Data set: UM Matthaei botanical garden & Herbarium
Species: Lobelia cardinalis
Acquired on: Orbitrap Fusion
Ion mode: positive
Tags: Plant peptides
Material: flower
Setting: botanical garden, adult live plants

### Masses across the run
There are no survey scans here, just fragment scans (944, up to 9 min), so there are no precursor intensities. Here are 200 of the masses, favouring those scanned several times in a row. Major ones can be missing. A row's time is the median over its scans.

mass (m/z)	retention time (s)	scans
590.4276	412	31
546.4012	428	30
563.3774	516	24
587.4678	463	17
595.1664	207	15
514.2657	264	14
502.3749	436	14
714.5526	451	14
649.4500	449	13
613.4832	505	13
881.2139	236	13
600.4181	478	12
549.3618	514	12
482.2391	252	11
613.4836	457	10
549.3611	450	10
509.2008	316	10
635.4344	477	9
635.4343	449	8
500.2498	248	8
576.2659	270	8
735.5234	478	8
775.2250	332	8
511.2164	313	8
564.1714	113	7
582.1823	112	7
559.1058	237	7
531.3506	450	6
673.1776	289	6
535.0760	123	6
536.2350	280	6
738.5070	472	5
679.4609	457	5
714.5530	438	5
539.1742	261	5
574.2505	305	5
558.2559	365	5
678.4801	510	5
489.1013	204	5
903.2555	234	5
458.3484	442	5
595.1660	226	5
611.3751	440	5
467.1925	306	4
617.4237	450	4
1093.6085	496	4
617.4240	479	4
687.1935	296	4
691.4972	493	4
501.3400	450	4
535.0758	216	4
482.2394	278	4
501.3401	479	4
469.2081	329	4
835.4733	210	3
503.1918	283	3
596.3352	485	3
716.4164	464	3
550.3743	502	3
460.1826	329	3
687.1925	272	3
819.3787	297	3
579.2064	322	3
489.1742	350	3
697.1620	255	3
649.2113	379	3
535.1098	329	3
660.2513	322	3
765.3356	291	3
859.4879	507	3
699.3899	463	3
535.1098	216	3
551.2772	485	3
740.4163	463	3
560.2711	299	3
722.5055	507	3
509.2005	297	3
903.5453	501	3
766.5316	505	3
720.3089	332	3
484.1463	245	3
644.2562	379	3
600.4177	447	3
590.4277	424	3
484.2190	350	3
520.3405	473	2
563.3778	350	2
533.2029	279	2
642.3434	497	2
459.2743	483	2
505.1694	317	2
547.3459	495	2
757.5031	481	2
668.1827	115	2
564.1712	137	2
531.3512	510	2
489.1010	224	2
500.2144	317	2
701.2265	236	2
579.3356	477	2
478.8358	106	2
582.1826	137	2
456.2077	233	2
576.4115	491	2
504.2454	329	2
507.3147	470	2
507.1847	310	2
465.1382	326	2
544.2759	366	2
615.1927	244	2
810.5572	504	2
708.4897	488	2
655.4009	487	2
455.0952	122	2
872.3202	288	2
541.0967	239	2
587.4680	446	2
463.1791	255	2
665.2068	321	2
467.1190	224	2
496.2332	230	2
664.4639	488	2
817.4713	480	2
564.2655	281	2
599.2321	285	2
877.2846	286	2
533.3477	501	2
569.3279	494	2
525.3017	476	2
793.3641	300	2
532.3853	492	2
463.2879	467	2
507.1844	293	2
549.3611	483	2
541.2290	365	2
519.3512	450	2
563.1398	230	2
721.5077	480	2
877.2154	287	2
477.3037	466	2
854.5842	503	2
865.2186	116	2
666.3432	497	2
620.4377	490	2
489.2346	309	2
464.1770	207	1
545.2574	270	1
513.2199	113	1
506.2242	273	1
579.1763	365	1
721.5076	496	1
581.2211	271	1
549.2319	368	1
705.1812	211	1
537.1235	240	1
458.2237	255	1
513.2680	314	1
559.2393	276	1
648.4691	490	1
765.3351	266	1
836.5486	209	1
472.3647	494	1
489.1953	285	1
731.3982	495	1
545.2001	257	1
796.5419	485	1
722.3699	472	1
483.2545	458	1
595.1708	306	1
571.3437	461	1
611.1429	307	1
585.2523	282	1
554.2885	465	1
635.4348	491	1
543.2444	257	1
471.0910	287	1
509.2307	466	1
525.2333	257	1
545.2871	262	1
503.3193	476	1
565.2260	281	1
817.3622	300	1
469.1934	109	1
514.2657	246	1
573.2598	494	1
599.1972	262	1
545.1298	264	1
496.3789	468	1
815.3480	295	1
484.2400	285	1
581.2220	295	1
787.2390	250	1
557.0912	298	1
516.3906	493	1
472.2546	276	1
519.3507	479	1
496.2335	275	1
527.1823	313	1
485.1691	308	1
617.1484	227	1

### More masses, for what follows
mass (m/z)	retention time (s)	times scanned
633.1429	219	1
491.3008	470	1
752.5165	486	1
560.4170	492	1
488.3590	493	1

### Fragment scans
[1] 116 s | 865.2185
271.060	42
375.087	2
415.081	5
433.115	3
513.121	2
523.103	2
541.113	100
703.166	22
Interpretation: Tentatively O=C1CC(c2ccc(O)c(-c3c(OC4OC(CO)C(O)C(O)C4O)cc(O)c4c(=O)cc(-c5ccc(O)cc5)oc34)c2)Oc2cc(OC3OC(CO)C(O)C(O)C3O)cc(O)c21 or a related isomer (C42H40O20, [M+H]+). (p = 0.52). Likely class: Flavonoids.
Annotated peaks: 271.060 C15H11O5+ | 415.081 C24H15O7+ | 541.113 C30H21O10+ | 703.166 C36H31O15+

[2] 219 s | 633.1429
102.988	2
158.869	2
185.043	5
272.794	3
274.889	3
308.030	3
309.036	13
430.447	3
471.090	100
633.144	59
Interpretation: Likely kaempferol 3,7-di-O-glucoside, O=c1c(OC2OC(CO)C(O)C(O)C2O)c(-c2ccc(O)cc2)oc2cc(OC3OC(CO)C(O)C(O)C3O)cc(O)c12 or a close isomer (C27H30O16, [M+Na]+). (p = 0.76).
Annotated peaks: 185.043 C6H10NaO5+ | 309.036 C15H10NaO6+ | 471.090 C21H20NaO11+ | 633.144 C27H30NaO16+ precursor
Chance of each structure for C27H30O16 [M+Na]+: kaempferol 3,7-di-O-glucoside, O=c1c(OC2OC(CO)C(O)C(O)C2O)c(-c2ccc(O)cc2)oc2cc(OC3OC(CO)C(O)C(O)C3O)cc(O)c12 0.15 | Cyanidin-3,5-di-O-glucoside, [O-]c1cc(-c2[o+]c3cc(O)cc(OC4OC(CO)C(O)C(O)C4O)c3cc2OC2OC(CO)C(O)C(O)C2O)ccc1O 0.10 | none of these 0.75

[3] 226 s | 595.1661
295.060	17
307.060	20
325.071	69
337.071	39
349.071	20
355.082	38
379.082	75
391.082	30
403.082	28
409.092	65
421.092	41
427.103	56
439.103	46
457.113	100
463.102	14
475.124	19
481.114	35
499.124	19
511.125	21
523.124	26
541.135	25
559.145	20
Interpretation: C27H30O15, seen as [M+H]+. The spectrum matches Vicenin 2, O=c1cc(-c2ccc(O)cc2)oc2c(C3OC(CO)C(O)C(O)C3O)c(O)c(C3OC(CO)C(O)C(O)C3O)c(O)c12 (MSI level 2).
Annotated peaks: 295.060 C17H11O5+ | 307.060 C18H11O5+ | 325.071 C18H13O6+ | 337.071 C19H13O6+ | 355.082 C19H15O7+ | 427.103 C22H19O9+ | 457.113 C23H21O10+ | 463.102 C25H19O9+ | 481.114 C25H21O10+ | 499.124 C25H23O11+ | 511.125 C26H23O11+ | 523.124 C27H23O11+ | 541.135 C27H25O12+ (3 H2O lost) | 559.145 C27H27O13+ (2 H2O lost)

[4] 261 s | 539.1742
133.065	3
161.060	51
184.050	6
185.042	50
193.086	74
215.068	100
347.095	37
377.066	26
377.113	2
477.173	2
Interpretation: Tentatively COc1cc(C=CCOC(=O)CC(C)(O)CC(=O)O)cc(OC)c1OC1OC(CO)C(O)C(O)C1O or a related isomer (C23H32O13, [M+Na]+). (p = 0.52).
Annotated peaks: 161.060 C10H9O2+ | 185.042 C6H10NaO5+ | 193.086 C11H13O3+ | 215.068 C11H12NaO3+ | 347.095 C12H20NaO10+
Chance of each structure for C23H32O13 [M+Na]+: COc1cc(C=CCOC(=O)CC(C)(O)CC(=O)O)cc(OC)c1OC1OC(CO)C(O)C(O)C1O 0.21 | none of these 0.79

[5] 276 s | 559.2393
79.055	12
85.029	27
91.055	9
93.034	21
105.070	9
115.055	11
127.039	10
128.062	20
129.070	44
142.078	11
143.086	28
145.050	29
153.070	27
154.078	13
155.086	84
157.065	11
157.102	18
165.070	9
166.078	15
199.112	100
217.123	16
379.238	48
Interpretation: Tentatively OCCCCC(C=CC#CC#CC=CCOC1OC(CO)C(O)C(O)C1O)OC1OC(CO)C(O)C(O)C1O or a related isomer (C26H38O13, [M+H]+). (p = 0.50). Likely class: Fatty Acyls.
Annotated peaks: 79.055 C6H7+ | 85.029 C4H5O2+ | 91.055 C7H7+ | 93.034 C6H5O+ | 105.070 C8H9+ | 115.055 C9H7+ | 127.039 C6H7O3+ | 128.062 C10H8+• | 129.070 C10H9+ | 142.078 C11H10+• | 143.086 C11H11+ | 145.050 C6H9O4+ | 153.070 C12H9+ | 154.078 C12H10+• | 155.086 C12H11+ | 157.065 C11H9O+ | 157.102 C12H13+ | 165.070 C13H9+ | 166.078 C13H10+• | 199.112 C14H15O+ | 217.123 C14H17O2+

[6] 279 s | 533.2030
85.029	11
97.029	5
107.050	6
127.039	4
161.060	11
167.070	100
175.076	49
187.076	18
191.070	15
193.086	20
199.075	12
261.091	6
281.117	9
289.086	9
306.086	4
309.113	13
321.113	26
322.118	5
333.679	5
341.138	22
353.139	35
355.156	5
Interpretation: Tentatively COc1cc(C2Oc3c(OC)cc(C=CCO)cc3C2COC2OC(CO)C(O)C(O)C2O)cc(OC)c1O or a related isomer (C27H34O12, [M+H-H2O]+). (p = 0.52). Likely class: 2-arylbenzofuran flavonoids.
Annotated peaks: 85.029 C4H5O2+ | 97.029 C5H5O2+ | 107.050 C7H7O+ | 161.060 C10H9O2+ | 167.070 C9H11O3+ | 175.076 C11H11O2+ | 187.076 C12H11O2+ | 191.070 C11H11O3+ | 193.086 C11H13O3+ | 199.075 C13H11O2+ | 261.091 C18H13O2+ | 281.117 C18H17O3+ | 289.086 C19H13O3+ | 309.113 C19H17O4+ | 321.113 C20H17O4+ | 341.138 C20H21O5+ | 353.139 C21H21O5+ | 355.156 C21H23O5+

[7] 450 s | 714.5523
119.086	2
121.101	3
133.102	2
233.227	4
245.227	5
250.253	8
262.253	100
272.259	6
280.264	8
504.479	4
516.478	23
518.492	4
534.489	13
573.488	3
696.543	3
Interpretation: Tentatively the lipid HexCer 34:2;O3 (C40H75NO9, [M+H]+). (p = 0.63).
Annotated peaks: 233.227 C17H29+ | 245.227 C18H29+ | 250.253 C17H32N+ | 262.253 C18H32N+ | 272.259 C16H34NO2+ | 280.264 C18H34NO+ | 504.479 C33H62NO2+ | 516.478 C34H62NO2+ | 534.489 C34H64NO3+

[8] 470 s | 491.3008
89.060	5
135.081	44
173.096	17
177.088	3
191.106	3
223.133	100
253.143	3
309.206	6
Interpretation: Likely CCCCOCCOCC(O)COc1ccc(C(C)(C)c2ccc(OCC(O)COC)cc2)cc1 (C28H42O7, [M+H]+). (p = 0.76). Likely class: Benzene and substituted derivatives.
Annotated peaks: 135.081 C9H11O+ | 173.096 C12H13O+ | 223.133 C13H19O3+ (*C(C)(C)c1ccc(OCC(O)COC)cc1) | 309.206 C18H29O4+ (*C(C)(C)c1ccc(OCC(O)COCCOCCCC)cc1)
Chance of each structure for C28H42O7 [M+H]+: CCCCOCCOCC(O)COc1ccc(C(C)(C)c2ccc(OCC(O)COC)cc2)cc1 0.76 | none of these 0.24

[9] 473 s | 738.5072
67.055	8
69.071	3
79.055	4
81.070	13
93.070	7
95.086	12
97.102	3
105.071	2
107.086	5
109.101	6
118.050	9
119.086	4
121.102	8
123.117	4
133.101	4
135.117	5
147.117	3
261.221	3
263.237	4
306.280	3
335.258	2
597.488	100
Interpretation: PE 36:5, C41H72NO8P, [M+H]+; phosphatidylethanolamine by its class-specific fragments.
Annotated peaks: 67.055 C5H7+ | 79.055 C6H7+ | 81.070 C6H9+ | 93.070 C7H9+ | 95.086 C7H11+ | 107.086 C8H11+ | 109.101 C8H13+ | 118.050 C4H8NO3+ | 121.102 C9H13+ | 123.117 C9H15+ | 133.101 C10H13+ | 135.117 C10H15+ | 263.237 C18H31O+ | 597.488 C39H65O4+

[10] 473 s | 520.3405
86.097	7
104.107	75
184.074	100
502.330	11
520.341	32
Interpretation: LPC 18:2, C26H50NO7P, [M+H]+; lysophosphatidylcholine by its class-specific fragments. Double-bond position and branching are not determined.
Annotated peaks: 86.097 C5H12N+ | 104.107 C5H14NO+ | 184.074 C5H15NO4P+ | 502.330 C26H49NO6P+ (H2O lost) | 520.341 C26H51NO7P+ precursor

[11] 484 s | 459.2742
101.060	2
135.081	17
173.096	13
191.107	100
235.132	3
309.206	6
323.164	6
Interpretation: Likely CCCCOCCOCC(O)COc1ccc(C(C)(C)c2ccc(OCC3CO3)cc2)cc1 (C27H38O6, [M+H]+). (p = 0.70). Likely class: Benzene and substituted derivatives.
Annotated peaks: 135.081 C9H11O+ | 173.096 C12H13O+ | 191.107 C12H15O2+ (*C(C)(C)c1ccc(OCC2CO2)cc1) | 309.206 C18H29O4+ (*C(C)(C)c1ccc(OCC(O)COCCOCCCC)cc1)
Chance of each structure for C27H38O6 [M+H]+: CCCCOCCOCC(O)COc1ccc(C(C)(C)c2ccc(OCC3CO3)cc2)cc1 0.70 | none of these 0.30

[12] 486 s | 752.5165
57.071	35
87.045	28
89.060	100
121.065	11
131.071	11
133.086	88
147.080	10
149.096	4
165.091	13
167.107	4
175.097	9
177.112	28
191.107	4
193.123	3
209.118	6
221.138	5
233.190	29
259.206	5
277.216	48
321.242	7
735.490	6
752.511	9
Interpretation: Likely CC(C)(C)CC(C)(C)c1ccc(OCCOCCOCCOCCOCCOCCOCCOCCOCCOCCOCCOCCO)cc1 (C38H70O13, [M+NH4]+). (p = 0.74). Likely class: Benzene and substituted derivatives.
Annotated peaks: 57.071 C4H9+ (*C(C)(C)C) | 87.045 C4H7O2+ | 89.060 C4H9O2+ (*CCOCCO) | 121.065 C8H9O+ | 131.071 C6H11O3+ | 133.086 C6H13O3+ (*CCOCCOCCO) | 147.080 C10H11O+ | 165.091 C10H13O2+ | 175.097 C8H15O4+ | 177.112 C8H17O4+ (*CCOCCOCCOCCO) | 191.107 C12H15O2+ | 209.118 C12H17O3+ | 221.138 C10H21O5+ (*CCOCCOCCOCCOCCO) | 233.190 C16H25O+ (*CCOc1ccc(C(C)(C)CC(C)(C)C)cc1) | 259.206 C18H27O+ | 277.216 C18H29O2+ (*CCOCCOc1ccc(C(C)(C)CC(C)(C)C)cc1) | 321.242 C20H33O3+ (*CCOCCOCCOc1ccc(C(C)(C)CC(C)(C)C)cc1) | 735.490 C38H71O13+ (NH3 lost) | 752.511 C38H74NO13+ precursor
Chance of each structure for C38H70O13 [M+NH4]+: CC(C)(C)CC(C)(C)c1ccc(OCCOCCOCCOCCOCCOCCOCCOCCOCCOCCOCCOCCO)cc1 0.74 | CCCCCCCCc1ccc(OCCOCCOCCOCCOCCOCCOCCOCCOCCOCCOCCOCCO)cc1 0.04 | none of these 0.22

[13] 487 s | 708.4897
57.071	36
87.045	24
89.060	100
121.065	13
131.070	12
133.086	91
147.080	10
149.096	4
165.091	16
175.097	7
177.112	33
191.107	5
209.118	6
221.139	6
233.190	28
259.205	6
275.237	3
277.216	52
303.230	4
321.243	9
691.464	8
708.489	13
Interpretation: Tentatively Octoxynol-11, CC(C)(C)CC(C)(C)c1ccc(OCCOCCOCCOCCOCCOCCOCCOCCOCCOCCOCCO)cc1 (C36H66O12, [M+NH4]+). (p = 0.64).
Annotated peaks: 57.071 C4H9+ | 87.045 C4H7O2+ | 89.060 C4H9O2+ | 121.065 C8H9O+ | 131.070 C6H11O3+ | 133.086 C6H13O3+ | 147.080 C10H11O+ | 165.091 C10H13O2+ | 175.097 C8H15O4+ | 177.112 C8H17O4+ | 191.107 C12H15O2+ | 209.118 C12H17O3+ | 221.139 C10H21O5+ | 233.190 C16H25O+ | 259.205 C18H27O+ | 277.216 C18H29O2+ | 321.243 C20H33O3+ | 691.464 C36H67O12+ (NH3 lost) | 708.489 C36H70NO12+ precursor
Chance of each structure for C36H66O12 [M+NH4]+: Octoxynol-11, CC(C)(C)CC(C)(C)c1ccc(OCCOCCOCCOCCOCCOCCOCCOCCOCCOCCOCCO)cc1 0.64 | CCCCCCCCc1ccc(OCCOCCOCCOCCOCCOCCOCCOCCOCCOCCOCCO)cc1 0.03 | none of these 0.33

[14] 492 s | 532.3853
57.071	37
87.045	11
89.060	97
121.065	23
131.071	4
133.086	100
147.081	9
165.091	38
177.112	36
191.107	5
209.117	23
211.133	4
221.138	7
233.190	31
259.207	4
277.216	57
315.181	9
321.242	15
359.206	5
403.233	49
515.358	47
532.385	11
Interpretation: Likely CC(C)(C)CC(C)(C)c1ccc(OCCOCCOCCOCCOCCOCCOCCO)cc1 (C28H50O8, [M+NH4]+). (p = 0.79). Likely class: Benzene and substituted derivatives.
Annotated peaks: 57.071 C4H9+ (*C(C)(C)C) | 87.045 C4H7O2+ | 121.065 C8H9O+ | 131.071 C6H11O3+ | 147.081 C10H11O+ | 165.091 C10H13O2+ | 191.107 C12H15O2+ | 209.117 C12H17O3+ | 211.133 C12H19O3+ | 233.190 C16H25O+ (*CCOc1ccc(C(C)(C)CC(C)(C)C)cc1) | 277.216 C18H29O2+ (*CCOCCOc1ccc(C(C)(C)CC(C)(C)C)cc1) | 315.181 C16H27O6+ | 359.206 C18H31O7+ | 403.233 C20H35O8+ (*c1ccc(OCCOCCOCCOCCOCCOCCOCCO)cc1) | 515.358 C28H51O8+ (NH3 lost) | 532.385 C28H54NO8+ precursor
Chance of each structure for C28H50O8 [M+NH4]+: CC(C)(C)CC(C)(C)c1ccc(OCCOCCOCCOCCOCCOCCOCCO)cc1 0.79 | none of these 0.21

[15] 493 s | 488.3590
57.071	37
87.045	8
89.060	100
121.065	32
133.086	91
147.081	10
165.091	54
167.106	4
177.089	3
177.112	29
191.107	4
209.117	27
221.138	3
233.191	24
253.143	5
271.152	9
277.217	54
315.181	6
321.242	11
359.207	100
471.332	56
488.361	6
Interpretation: Likely CC(C)(C)CC(C)(C)c1ccc(OCCOCCOCCOCCOCCOCCO)cc1 (C26H46O7, [M+NH4]+). (p = 0.78). Likely class: Benzene and substituted derivatives.
Annotated peaks: 57.071 C4H9+ (*C(C)(C)C) | 87.045 C4H7O2+ | 121.065 C8H9O+ | 147.081 C10H11O+ | 165.091 C10H13O2+ | 167.106 C10H15O2+ | 209.117 C12H17O3+ | 233.191 C16H25O+ (*CCOc1ccc(C(C)(C)CC(C)(C)C)cc1) | 253.143 C14H21O4+ | 315.181 C16H27O6+ | 359.207 C18H31O7+ (*c1ccc(OCCOCCOCCOCCOCCOCCO)cc1) | 471.332 C26H47O7+ (NH3 lost) | 488.361 C26H50NO7+ precursor
Chance of each structure for C26H46O7 [M+NH4]+: CC(C)(C)CC(C)(C)c1ccc(OCCOCCOCCOCCOCCOCCO)cc1 0.78 | none of these 0.22

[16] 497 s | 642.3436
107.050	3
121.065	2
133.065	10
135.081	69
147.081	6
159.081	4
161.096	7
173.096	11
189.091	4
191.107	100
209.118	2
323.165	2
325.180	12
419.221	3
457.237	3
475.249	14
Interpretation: Likely CC(C)(c1ccc(OCC(O)COc2ccc(C(C)(C)c3ccc(OCC4CO4)cc3)cc2)cc1)c1ccc(OCC2CO2)cc1 (C39H44O7, [M+NH4]+). (p = 0.70). Likely class: Benzene and substituted derivatives.
Annotated peaks: 133.065 C9H9O+ | 135.081 C9H11O+ | 147.081 C10H11O+ | 161.096 C11H13O+ | 173.096 C12H13O+ | 191.107 C12H15O2+ (*C(C)(C)c1ccc(OCC2CO2)cc1) | 325.180 C21H25O3+ | 475.249 C30H35O5+
Chance of each structure for C39H44O7 [M+NH4]+: CC(C)(c1ccc(OCC(O)COc2ccc(C(C)(C)c3ccc(OCC4CO4)cc3)cc2)cc1)c1ccc(OCC2CO2)cc1 0.70 | none of these 0.30

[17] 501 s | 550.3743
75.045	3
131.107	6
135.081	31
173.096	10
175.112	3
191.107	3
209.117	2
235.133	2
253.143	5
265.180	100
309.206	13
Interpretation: Tentatively CCCCOCCOCC(O)COc1ccc(C(C)(C)c2ccc(OCC(O)COCCCC)cc2)cc1 (C31H48O7, [M+NH4]+). (p = 0.65). Likely class: Benzene and substituted derivatives.
Annotated peaks: 131.107 C7H15O2+ | 135.081 C9H11O+ | 173.096 C12H13O+ | 253.143 C14H21O4+ | 265.180 C16H25O3+ | 309.206 C18H29O4+
Chance of each structure for C31H48O7 [M+NH4]+: CCCCOCCOCC(O)COc1ccc(C(C)(C)c2ccc(OCC(O)COCCCC)cc2)cc1 0.65 | CC(C)COCCOCC(O)COc1ccc(C(C)(C)c2ccc(OCC(O)COCC(C)C)cc2)cc1 (in silico) 0.03 | none of these 0.32

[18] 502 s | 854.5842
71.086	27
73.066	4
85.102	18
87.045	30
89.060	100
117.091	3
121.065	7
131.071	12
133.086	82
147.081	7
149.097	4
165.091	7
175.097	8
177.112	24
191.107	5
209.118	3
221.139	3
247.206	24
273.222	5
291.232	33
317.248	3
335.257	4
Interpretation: Tentatively CCCCCCCCCc1ccc(OCCOCCOCCOCCOCCOCCOCCOCCOCCOCCOCCOCCOCCOCCO)cc1 or a related isomer (C43H80O15, [M+NH4]+). (p = 0.52). Likely class: Phenol ethers.
Annotated peaks: 71.086 C5H11+ | 85.102 C6H13+ | 87.045 C4H7O2+ | 89.060 C4H9O2+ | 121.065 C8H9O+ | 131.071 C6H11O3+ | 133.086 C6H13O3+ | 147.081 C10H11O+ | 149.097 C10H13O+ | 165.091 C10H13O2+ | 175.097 C8H15O4+ | 177.112 C8H17O4+ | 191.107 C12H15O2+ | 247.206 C17H27O+ | 273.222 C19H29O+ | 291.232 C19H31O2+
Chance of each structure for C43H80O15 [M+NH4]+: CCCCCCCCCc1ccc(OCCOCCOCCOCCOCCOCCOCCOCCOCCOCCOCCOCCOCCOCCO)cc1 0.33 | CCC(C)CCC(CC)c1ccc(OCCOCCOCCOCCOCCOCCOCCOCCOCCOCCOCCOCCOCCOCCO)cc1 0.06 | CCCCCCC(C)(C)c1ccc(OCCOCCOCCOCCOCCOCCOCCOCCOCCOCCOCCOCCOCCOCCO)cc1 0.04 | none of these 0.57

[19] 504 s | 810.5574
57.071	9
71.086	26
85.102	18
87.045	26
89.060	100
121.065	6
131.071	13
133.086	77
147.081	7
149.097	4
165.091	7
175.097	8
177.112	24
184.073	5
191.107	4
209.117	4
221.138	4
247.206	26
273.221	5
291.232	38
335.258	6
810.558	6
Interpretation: Tentatively CCCCCCCCCc1ccc(OCCOCCOCCOCCOCCOCCOCCOCCOCCOCCOCCOCCOCCO)cc1 or a related isomer (C41H76O14, [M+NH4]+). (p = 0.52).
Annotated peaks: 57.071 C4H9+ | 71.086 C5H11+ | 85.102 C6H13+ | 87.045 C4H7O2+ | 89.060 C4H9O2+ | 121.065 C8H9O+ | 131.071 C6H11O3+ | 133.086 C6H13O3+ | 147.081 C10H11O+ | 165.091 C10H13O2+ | 175.097 C8H15O4+ | 177.112 C8H17O4+ | 191.107 C12H15O2+ | 221.138 C10H21O5+ | 247.206 C17H27O+ | 273.221 C19H29O+ | 291.232 C19H31O2+ | 335.258 C21H35O3+ | 810.558 C41H80NO14+ precursor
Chance of each structure for C41H76O14 [M+NH4]+: CCCCCCCCCc1ccc(OCCOCCOCCOCCOCCOCCOCCOCCOCCOCCOCCOCCOCCO)cc1 0.23 | CCCCCCC(C)(C)c1ccc(OCCOCCOCCOCCOCCOCCOCCOCCOCCOCCOCCOCCOCCO)cc1 0.05 | CCC(C)CCC(CC)c1ccc(OCCOCCOCCOCCOCCOCCOCCOCCOCCOCCOCCOCCOCCO)cc1 0.05 | CCCCCC(C)(CC)c1ccc(OCCOCCOCCOCCOCCOCCOCCOCCOCCOCCOCCOCCOCCO)cc1 0.03 | none of these 0.64

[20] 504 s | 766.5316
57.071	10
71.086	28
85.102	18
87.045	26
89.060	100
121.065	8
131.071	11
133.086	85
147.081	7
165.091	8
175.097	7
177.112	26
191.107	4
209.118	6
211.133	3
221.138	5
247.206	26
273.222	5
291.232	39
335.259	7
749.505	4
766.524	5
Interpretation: Tentatively CCCCCCCCCc1ccc(OCCOCCOCCOCCOCCOCCOCCOCCOCCOCCOCCOCCO)cc1 or a related isomer (C39H72O13, [M+NH4]+). (p = 0.52).
Annotated peaks: 57.071 C4H9+ | 71.086 C5H11+ | 85.102 C6H13+ | 87.045 C4H7O2+ | 89.060 C4H9O2+ | 121.065 C8H9O+ | 131.071 C6H11O3+ | 133.086 C6H13O3+ | 147.081 C10H11O+ | 165.091 C10H13O2+ | 175.097 C8H15O4+ | 177.112 C8H17O4+ | 209.118 C12H17O3+ | 221.138 C10H21O5+ | 247.206 C17H27O+ | 273.222 C19H29O+ | 291.232 C19H31O2+ | 335.259 C21H35O3+ | 749.505 C39H73O13+ (NH3 lost) | 766.524 C39H76NO13+ precursor
Chance of each structure for C39H72O13 [M+NH4]+: CCCCCCCCCc1ccc(OCCOCCOCCOCCOCCOCCOCCOCCOCCOCCOCCOCCO)cc1 0.33 | CCCCCCC(C)(C)c1ccc(OCCOCCOCCOCCOCCOCCOCCOCCOCCOCCOCCOCCO)cc1 0.04 | none of these 0.63

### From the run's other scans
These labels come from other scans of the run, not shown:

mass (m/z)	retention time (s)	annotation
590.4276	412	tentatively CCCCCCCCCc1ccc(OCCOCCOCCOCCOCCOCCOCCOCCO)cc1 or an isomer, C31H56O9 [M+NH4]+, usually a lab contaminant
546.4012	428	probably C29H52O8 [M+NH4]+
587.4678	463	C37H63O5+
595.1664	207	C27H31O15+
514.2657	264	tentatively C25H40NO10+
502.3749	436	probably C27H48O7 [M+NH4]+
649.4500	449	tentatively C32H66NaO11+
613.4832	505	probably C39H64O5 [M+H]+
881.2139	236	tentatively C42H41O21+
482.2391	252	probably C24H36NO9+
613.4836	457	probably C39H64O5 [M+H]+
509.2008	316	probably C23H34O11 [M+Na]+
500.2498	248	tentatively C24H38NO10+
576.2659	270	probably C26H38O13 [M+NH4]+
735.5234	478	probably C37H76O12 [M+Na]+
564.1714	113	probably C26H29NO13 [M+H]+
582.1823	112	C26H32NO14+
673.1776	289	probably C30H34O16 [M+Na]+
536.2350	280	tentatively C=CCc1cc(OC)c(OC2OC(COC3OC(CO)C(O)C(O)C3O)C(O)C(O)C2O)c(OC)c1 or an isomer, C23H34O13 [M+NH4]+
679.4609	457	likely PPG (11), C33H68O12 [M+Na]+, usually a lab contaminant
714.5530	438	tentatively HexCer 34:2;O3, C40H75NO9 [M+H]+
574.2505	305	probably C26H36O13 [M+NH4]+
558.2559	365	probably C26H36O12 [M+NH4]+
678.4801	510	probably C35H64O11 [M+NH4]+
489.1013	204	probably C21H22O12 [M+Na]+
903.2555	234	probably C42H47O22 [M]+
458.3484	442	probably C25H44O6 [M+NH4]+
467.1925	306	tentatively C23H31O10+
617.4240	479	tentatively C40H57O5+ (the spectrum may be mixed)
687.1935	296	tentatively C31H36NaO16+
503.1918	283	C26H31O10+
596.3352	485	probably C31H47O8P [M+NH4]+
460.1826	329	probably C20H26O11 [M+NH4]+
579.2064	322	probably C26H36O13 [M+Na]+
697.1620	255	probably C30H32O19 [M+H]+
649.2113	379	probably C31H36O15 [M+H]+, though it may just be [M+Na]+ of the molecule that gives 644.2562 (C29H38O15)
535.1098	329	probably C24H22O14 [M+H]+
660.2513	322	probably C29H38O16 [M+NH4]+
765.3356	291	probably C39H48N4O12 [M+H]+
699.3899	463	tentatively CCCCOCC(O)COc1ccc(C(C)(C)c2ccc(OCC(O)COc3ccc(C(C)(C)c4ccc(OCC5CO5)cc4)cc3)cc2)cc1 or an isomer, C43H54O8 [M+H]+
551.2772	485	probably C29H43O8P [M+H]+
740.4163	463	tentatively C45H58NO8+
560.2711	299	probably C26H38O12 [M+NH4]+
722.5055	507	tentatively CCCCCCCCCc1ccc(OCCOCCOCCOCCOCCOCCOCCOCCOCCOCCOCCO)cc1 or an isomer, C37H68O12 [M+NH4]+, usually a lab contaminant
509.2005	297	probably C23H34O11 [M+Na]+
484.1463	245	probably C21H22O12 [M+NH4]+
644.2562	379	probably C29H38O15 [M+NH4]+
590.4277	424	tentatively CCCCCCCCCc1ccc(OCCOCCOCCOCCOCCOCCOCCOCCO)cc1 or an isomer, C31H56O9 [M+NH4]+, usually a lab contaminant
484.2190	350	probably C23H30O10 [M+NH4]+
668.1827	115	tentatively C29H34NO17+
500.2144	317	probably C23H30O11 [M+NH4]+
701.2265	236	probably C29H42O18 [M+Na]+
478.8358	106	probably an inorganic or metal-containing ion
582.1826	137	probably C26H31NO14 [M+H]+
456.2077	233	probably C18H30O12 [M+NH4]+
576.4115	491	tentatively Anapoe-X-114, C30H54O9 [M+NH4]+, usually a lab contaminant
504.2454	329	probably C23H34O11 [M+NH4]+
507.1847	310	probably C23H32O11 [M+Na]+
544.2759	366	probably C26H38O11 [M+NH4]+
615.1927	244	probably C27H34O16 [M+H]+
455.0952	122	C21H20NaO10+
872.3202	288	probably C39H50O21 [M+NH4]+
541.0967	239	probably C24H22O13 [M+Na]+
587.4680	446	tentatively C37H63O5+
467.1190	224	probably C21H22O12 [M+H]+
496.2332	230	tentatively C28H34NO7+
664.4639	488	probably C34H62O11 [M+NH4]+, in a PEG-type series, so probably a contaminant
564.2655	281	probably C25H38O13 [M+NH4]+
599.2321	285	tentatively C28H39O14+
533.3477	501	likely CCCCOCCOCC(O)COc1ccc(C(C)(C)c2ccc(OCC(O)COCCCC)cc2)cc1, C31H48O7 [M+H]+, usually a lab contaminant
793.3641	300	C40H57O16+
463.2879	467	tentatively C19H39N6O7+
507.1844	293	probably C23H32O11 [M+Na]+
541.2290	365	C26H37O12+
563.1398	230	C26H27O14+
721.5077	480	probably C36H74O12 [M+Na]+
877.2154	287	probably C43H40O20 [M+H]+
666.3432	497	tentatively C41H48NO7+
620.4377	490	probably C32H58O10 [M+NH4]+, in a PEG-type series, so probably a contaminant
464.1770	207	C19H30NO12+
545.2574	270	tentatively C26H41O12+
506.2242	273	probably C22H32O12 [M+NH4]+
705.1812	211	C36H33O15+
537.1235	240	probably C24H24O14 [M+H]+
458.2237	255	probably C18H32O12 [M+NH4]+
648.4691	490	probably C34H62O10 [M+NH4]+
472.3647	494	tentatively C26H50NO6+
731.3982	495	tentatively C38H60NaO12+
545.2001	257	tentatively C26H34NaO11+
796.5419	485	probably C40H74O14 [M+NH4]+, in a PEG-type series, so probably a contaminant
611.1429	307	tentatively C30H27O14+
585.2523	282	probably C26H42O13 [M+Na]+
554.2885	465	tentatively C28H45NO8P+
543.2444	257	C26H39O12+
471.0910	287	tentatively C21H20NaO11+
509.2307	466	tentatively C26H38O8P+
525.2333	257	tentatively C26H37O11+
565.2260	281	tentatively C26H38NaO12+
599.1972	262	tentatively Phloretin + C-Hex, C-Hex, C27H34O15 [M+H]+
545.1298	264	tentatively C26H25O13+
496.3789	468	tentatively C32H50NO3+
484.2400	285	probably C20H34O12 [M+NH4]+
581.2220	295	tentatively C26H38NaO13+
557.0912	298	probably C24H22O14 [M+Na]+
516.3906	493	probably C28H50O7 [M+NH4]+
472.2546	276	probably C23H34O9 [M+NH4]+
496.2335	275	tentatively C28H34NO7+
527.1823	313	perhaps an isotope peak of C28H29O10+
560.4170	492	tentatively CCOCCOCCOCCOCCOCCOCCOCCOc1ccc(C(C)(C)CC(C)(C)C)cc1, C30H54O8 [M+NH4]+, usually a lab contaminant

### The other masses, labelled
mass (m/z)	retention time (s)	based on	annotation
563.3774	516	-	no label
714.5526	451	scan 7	tentatively HexCer 34:2;O3, C40H75NO9 [M+H]+
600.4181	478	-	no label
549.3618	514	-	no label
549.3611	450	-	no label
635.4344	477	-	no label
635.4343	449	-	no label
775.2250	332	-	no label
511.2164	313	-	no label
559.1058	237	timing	probably [M+Na]+ of the molecule that gives 537.1235 (C24H24O14)
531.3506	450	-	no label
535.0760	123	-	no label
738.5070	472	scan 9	PE 36:5, C41H72NO8P [M+H]+
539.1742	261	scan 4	tentatively COc1cc(C=CCOC(=O)CC(C)(O)CC(=O)O)cc(OC)c1OC1OC(CO)C(O)C(O)C1O or an isomer, C23H32O13 [M+Na]+
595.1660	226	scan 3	putatively Vicenin 2, C27H30O15 [M+H]+
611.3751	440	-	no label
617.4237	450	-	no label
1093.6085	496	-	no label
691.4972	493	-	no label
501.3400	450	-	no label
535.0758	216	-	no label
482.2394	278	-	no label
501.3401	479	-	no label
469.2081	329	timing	probably [M+H-H2O]+ of the molecule that gives 504.2454 (C23H34O11)
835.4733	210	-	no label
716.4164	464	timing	probably [M+NH4]+ of the molecule that gives 699.3899 (C43H54O8)
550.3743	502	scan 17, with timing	probably [M+NH4]+ of the molecule that gives 533.3477 (C31H48O7), usually a lab contaminant
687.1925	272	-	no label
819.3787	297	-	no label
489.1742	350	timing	probably [M+Na]+ of the molecule that gives 484.2190 (C23H30O10)
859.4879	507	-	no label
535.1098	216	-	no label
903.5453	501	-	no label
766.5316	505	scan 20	tentatively CCCCCCCCCc1ccc(OCCOCCOCCOCCOCCOCCOCCOCCOCCOCCOCCOCCO)cc1 or an isomer, C39H72O13 [M+NH4]+, usually a lab contaminant
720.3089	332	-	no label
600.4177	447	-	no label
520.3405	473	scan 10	LPC 18:2, C26H50NO7P [M+H]+
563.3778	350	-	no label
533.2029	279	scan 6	tentatively COc1cc(C2Oc3c(OC)cc(C=CCO)cc3C2COC2OC(CO)C(O)C(O)C2O)cc(OC)c1O or an isomer, C27H34O12 [M+H-H2O]+
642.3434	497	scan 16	likely CC(C)(c1ccc(OCC(O)COc2ccc(C(C)(C)c3ccc(OCC4CO4)cc3)cc2)cc1)c1ccc(OCC2CO2)cc1, C39H44O7 [M+NH4]+, usually a lab contaminant
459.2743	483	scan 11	likely CCCCOCCOCC(O)COc1ccc(C(C)(C)c2ccc(OCC3CO3)cc2)cc1, C27H38O6 [M+H]+, usually a lab contaminant
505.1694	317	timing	probably [M+Na]+ of the molecule that gives 500.2144 (C23H30O11)
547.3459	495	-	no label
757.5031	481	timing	probably [M+2Na-H]+ of the molecule that gives 735.5234 (C37H76O12)
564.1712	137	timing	probably [M+H-H2O]+ of the molecule that gives 582.1826 (C26H31NO14)
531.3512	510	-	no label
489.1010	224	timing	probably [M+Na]+ of the molecule that gives 467.1190 (C21H22O12)
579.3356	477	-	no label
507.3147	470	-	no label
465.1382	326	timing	probably [M+Na]+ of the molecule that gives 460.1826 (C20H26O11)
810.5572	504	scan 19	tentatively CCCCCCCCCc1ccc(OCCOCCOCCOCCOCCOCCOCCOCCOCCOCCOCCOCCOCCO)cc1 or an isomer, C41H76O14 [M+NH4]+, usually a lab contaminant
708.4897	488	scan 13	tentatively Octoxynol-11, C36H66O12 [M+NH4]+, usually a lab contaminant
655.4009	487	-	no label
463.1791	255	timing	probably [M+Na]+ of the molecule that gives 458.2237 (C18H32O12)
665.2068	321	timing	probably [M+Na]+ of the molecule that gives 660.2513 (C29H38O16)
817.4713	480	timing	probably [M+K]+ of the molecule that gives 796.5419 (C40H74O14), in a PEG-type series, so probably a contaminant
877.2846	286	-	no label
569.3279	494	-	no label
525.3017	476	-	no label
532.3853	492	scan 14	likely CC(C)(C)CC(C)(C)c1ccc(OCCOCCOCCOCCOCCOCCOCCO)cc1, C28H50O8 [M+NH4]+, usually a lab contaminant
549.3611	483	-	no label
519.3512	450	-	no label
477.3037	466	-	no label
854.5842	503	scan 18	tentatively CCCCCCCCCc1ccc(OCCOCCOCCOCCOCCOCCOCCOCCOCCOCCOCCOCCOCCOCCO)cc1 or an isomer, C43H80O15 [M+NH4]+, usually a lab contaminant
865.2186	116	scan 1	tentatively O=C1CC(c2ccc(O)c(-c3c(OC4OC(CO)C(O)C(O)C4O)cc(O)c4c(=O)cc(-c5ccc(O)cc5)oc34)c2)Oc2cc(OC3OC(CO)C(O)C(O)C3O)cc(O)c21 or an isomer, C42H40O20 [M+H]+
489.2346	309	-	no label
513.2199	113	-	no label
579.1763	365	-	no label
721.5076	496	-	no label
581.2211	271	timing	probably [M+Na]+ of the molecule that gives 576.2659 (C26H38O13)
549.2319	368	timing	probably [M+Na]+ of the molecule that gives 544.2759 (C26H38O11)
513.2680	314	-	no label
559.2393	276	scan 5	tentatively OCCCCC(C=CC#CC#CC=CCOC1OC(CO)C(O)C(O)C1O)OC1OC(CO)C(O)C(O)C1O or an isomer, C26H38O13 [M+H]+
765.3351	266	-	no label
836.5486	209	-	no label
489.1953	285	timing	probably [M+Na]+ of the molecule that gives 484.2400 (C20H34O12)
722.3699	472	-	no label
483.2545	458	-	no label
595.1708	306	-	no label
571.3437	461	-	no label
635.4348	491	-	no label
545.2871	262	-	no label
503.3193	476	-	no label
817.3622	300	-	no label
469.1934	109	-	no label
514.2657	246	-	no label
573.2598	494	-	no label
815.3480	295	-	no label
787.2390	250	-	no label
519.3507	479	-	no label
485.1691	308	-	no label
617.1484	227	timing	probably [M+Na]+ of the molecule that gives 595.1660 (putatively Vicenin 2)
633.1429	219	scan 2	likely kaempferol 3,7-di-O-glucoside or an isomer, C27H30O16 [M+Na]+
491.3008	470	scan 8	likely CCCCOCCOCC(O)COc1ccc(C(C)(C)c2ccc(OCC(O)COC)cc2)cc1, C28H42O7 [M+H]+
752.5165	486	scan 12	likely CC(C)(C)CC(C)(C)c1ccc(OCCOCCOCCOCCOCCOCCOCCOCCOCCOCCOCCOCCO)cc1, C38H70O13 [M+NH4]+, usually a lab contaminant
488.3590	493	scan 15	likely CC(C)(C)CC(C)(C)c1ccc(OCCOCCOCCOCCOCCOCCO)cc1, C26H46O7 [M+NH4]+, usually a lab contaminant

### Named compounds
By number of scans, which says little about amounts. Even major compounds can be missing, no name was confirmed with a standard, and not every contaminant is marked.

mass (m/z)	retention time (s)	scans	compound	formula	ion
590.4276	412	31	tentatively CCCCCCCCCc1ccc(OCCOCCOCCOCCOCCOCCOCCOCCO)cc1 or an isomer, usually a lab contaminant	C31H56O9	[M+NH4]+
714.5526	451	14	tentatively HexCer 34:2;O3	C40H75NO9	[M+H]+
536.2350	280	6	tentatively C=CCc1cc(OC)c(OC2OC(COC3OC(CO)C(O)C(O)C3O)C(O)C(O)C2O)c(OC)c1 or an isomer	C23H34O13	[M+NH4]+
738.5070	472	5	PE 36:5	C41H72NO8P	[M+H]+
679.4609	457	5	likely PPG (11), usually a lab contaminant	C33H68O12	[M+Na]+
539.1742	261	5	tentatively COc1cc(C=CCOC(=O)CC(C)(O)CC(=O)O)cc(OC)c1OC1OC(CO)C(O)C(O)C1O or an isomer	C23H32O13	[M+Na]+
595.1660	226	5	putatively Vicenin 2	C27H30O15	[M+H]+
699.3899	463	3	tentatively CCCCOCC(O)COc1ccc(C(C)(C)c2ccc(OCC(O)COc3ccc(C(C)(C)c4ccc(OCC5CO5)cc4)cc3)cc2)cc1 or an isomer	C43H54O8	[M+H]+
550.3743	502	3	likely CCCCOCCOCC(O)COc1ccc(C(C)(C)c2ccc(OCC(O)COCCCC)cc2)cc1, usually a lab contaminant	C31H48O7	probably [M+NH4]+
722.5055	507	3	tentatively CCCCCCCCCc1ccc(OCCOCCOCCOCCOCCOCCOCCOCCOCCOCCOCCO)cc1 or an isomer, usually a lab contaminant	C37H68O12	[M+NH4]+
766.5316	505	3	tentatively CCCCCCCCCc1ccc(OCCOCCOCCOCCOCCOCCOCCOCCOCCOCCOCCOCCO)cc1 or an isomer, usually a lab contaminant	C39H72O13	[M+NH4]+
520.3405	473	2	LPC 18:2	C26H50NO7P	[M+H]+
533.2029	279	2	tentatively COc1cc(C2Oc3c(OC)cc(C=CCO)cc3C2COC2OC(CO)C(O)C(O)C2O)cc(OC)c1O or an isomer	C27H34O12	[M+H-H2O]+
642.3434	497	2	likely CC(C)(c1ccc(OCC(O)COc2ccc(C(C)(C)c3ccc(OCC4CO4)cc3)cc2)cc1)c1ccc(OCC2CO2)cc1, usually a lab contaminant	C39H44O7	[M+NH4]+
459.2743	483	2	likely CCCCOCCOCC(O)COc1ccc(C(C)(C)c2ccc(OCC3CO3)cc2)cc1, usually a lab contaminant	C27H38O6	[M+H]+
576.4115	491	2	tentatively Anapoe-X-114, usually a lab contaminant	C30H54O9	[M+NH4]+
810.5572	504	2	tentatively CCCCCCCCCc1ccc(OCCOCCOCCOCCOCCOCCOCCOCCOCCOCCOCCOCCOCCO)cc1 or an isomer, usually a lab contaminant	C41H76O14	[M+NH4]+
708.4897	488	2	tentatively Octoxynol-11, usually a lab contaminant	C36H66O12	[M+NH4]+
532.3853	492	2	likely CC(C)(C)CC(C)(C)c1ccc(OCCOCCOCCOCCOCCOCCOCCO)cc1, usually a lab contaminant	C28H50O8	[M+NH4]+
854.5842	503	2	tentatively CCCCCCCCCc1ccc(OCCOCCOCCOCCOCCOCCOCCOCCOCCOCCOCCOCCOCCOCCO)cc1 or an isomer, usually a lab contaminant	C43H80O15	[M+NH4]+
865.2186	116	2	tentatively O=C1CC(c2ccc(O)c(-c3c(OC4OC(CO)C(O)C(O)C4O)cc(O)c4c(=O)cc(-c5ccc(O)cc5)oc34)c2)Oc2cc(OC3OC(CO)C(O)C(O)C3O)cc(O)c21 or an isomer	C42H40O20	[M+H]+
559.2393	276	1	tentatively OCCCCC(C=CC#CC#CC=CCOC1OC(CO)C(O)C(O)C1O)OC1OC(CO)C(O)C(O)C1O or an isomer	C26H38O13	[M+H]+
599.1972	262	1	tentatively Phloretin + C-Hex, C-Hex	C27H34O15	[M+H]+
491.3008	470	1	likely CCCCOCCOCC(O)COc1ccc(C(C)(C)c2ccc(OCC(O)COC)cc2)cc1	C28H42O7	[M+H]+
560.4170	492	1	tentatively CCOCCOCCOCCOCCOCCOCCOCCOc1ccc(C(C)(C)CC(C)(C)C)cc1, usually a lab contaminant	C30H54O8	[M+NH4]+
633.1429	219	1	likely kaempferol 3,7-di-O-glucoside or an isomer	C27H30O16	[M+Na]+
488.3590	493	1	likely CC(C)(C)CC(C)(C)c1ccc(OCCOCCOCCOCCOCCOCCO)cc1, usually a lab contaminant	C26H46O7	[M+NH4]+
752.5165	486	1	likely CC(C)(C)CC(C)(C)c1ccc(OCCOCCOCCOCCOCCOCCOCCOCCOCCOCCOCCOCCO)cc1, usually a lab contaminant	C38H70O13	[M+NH4]+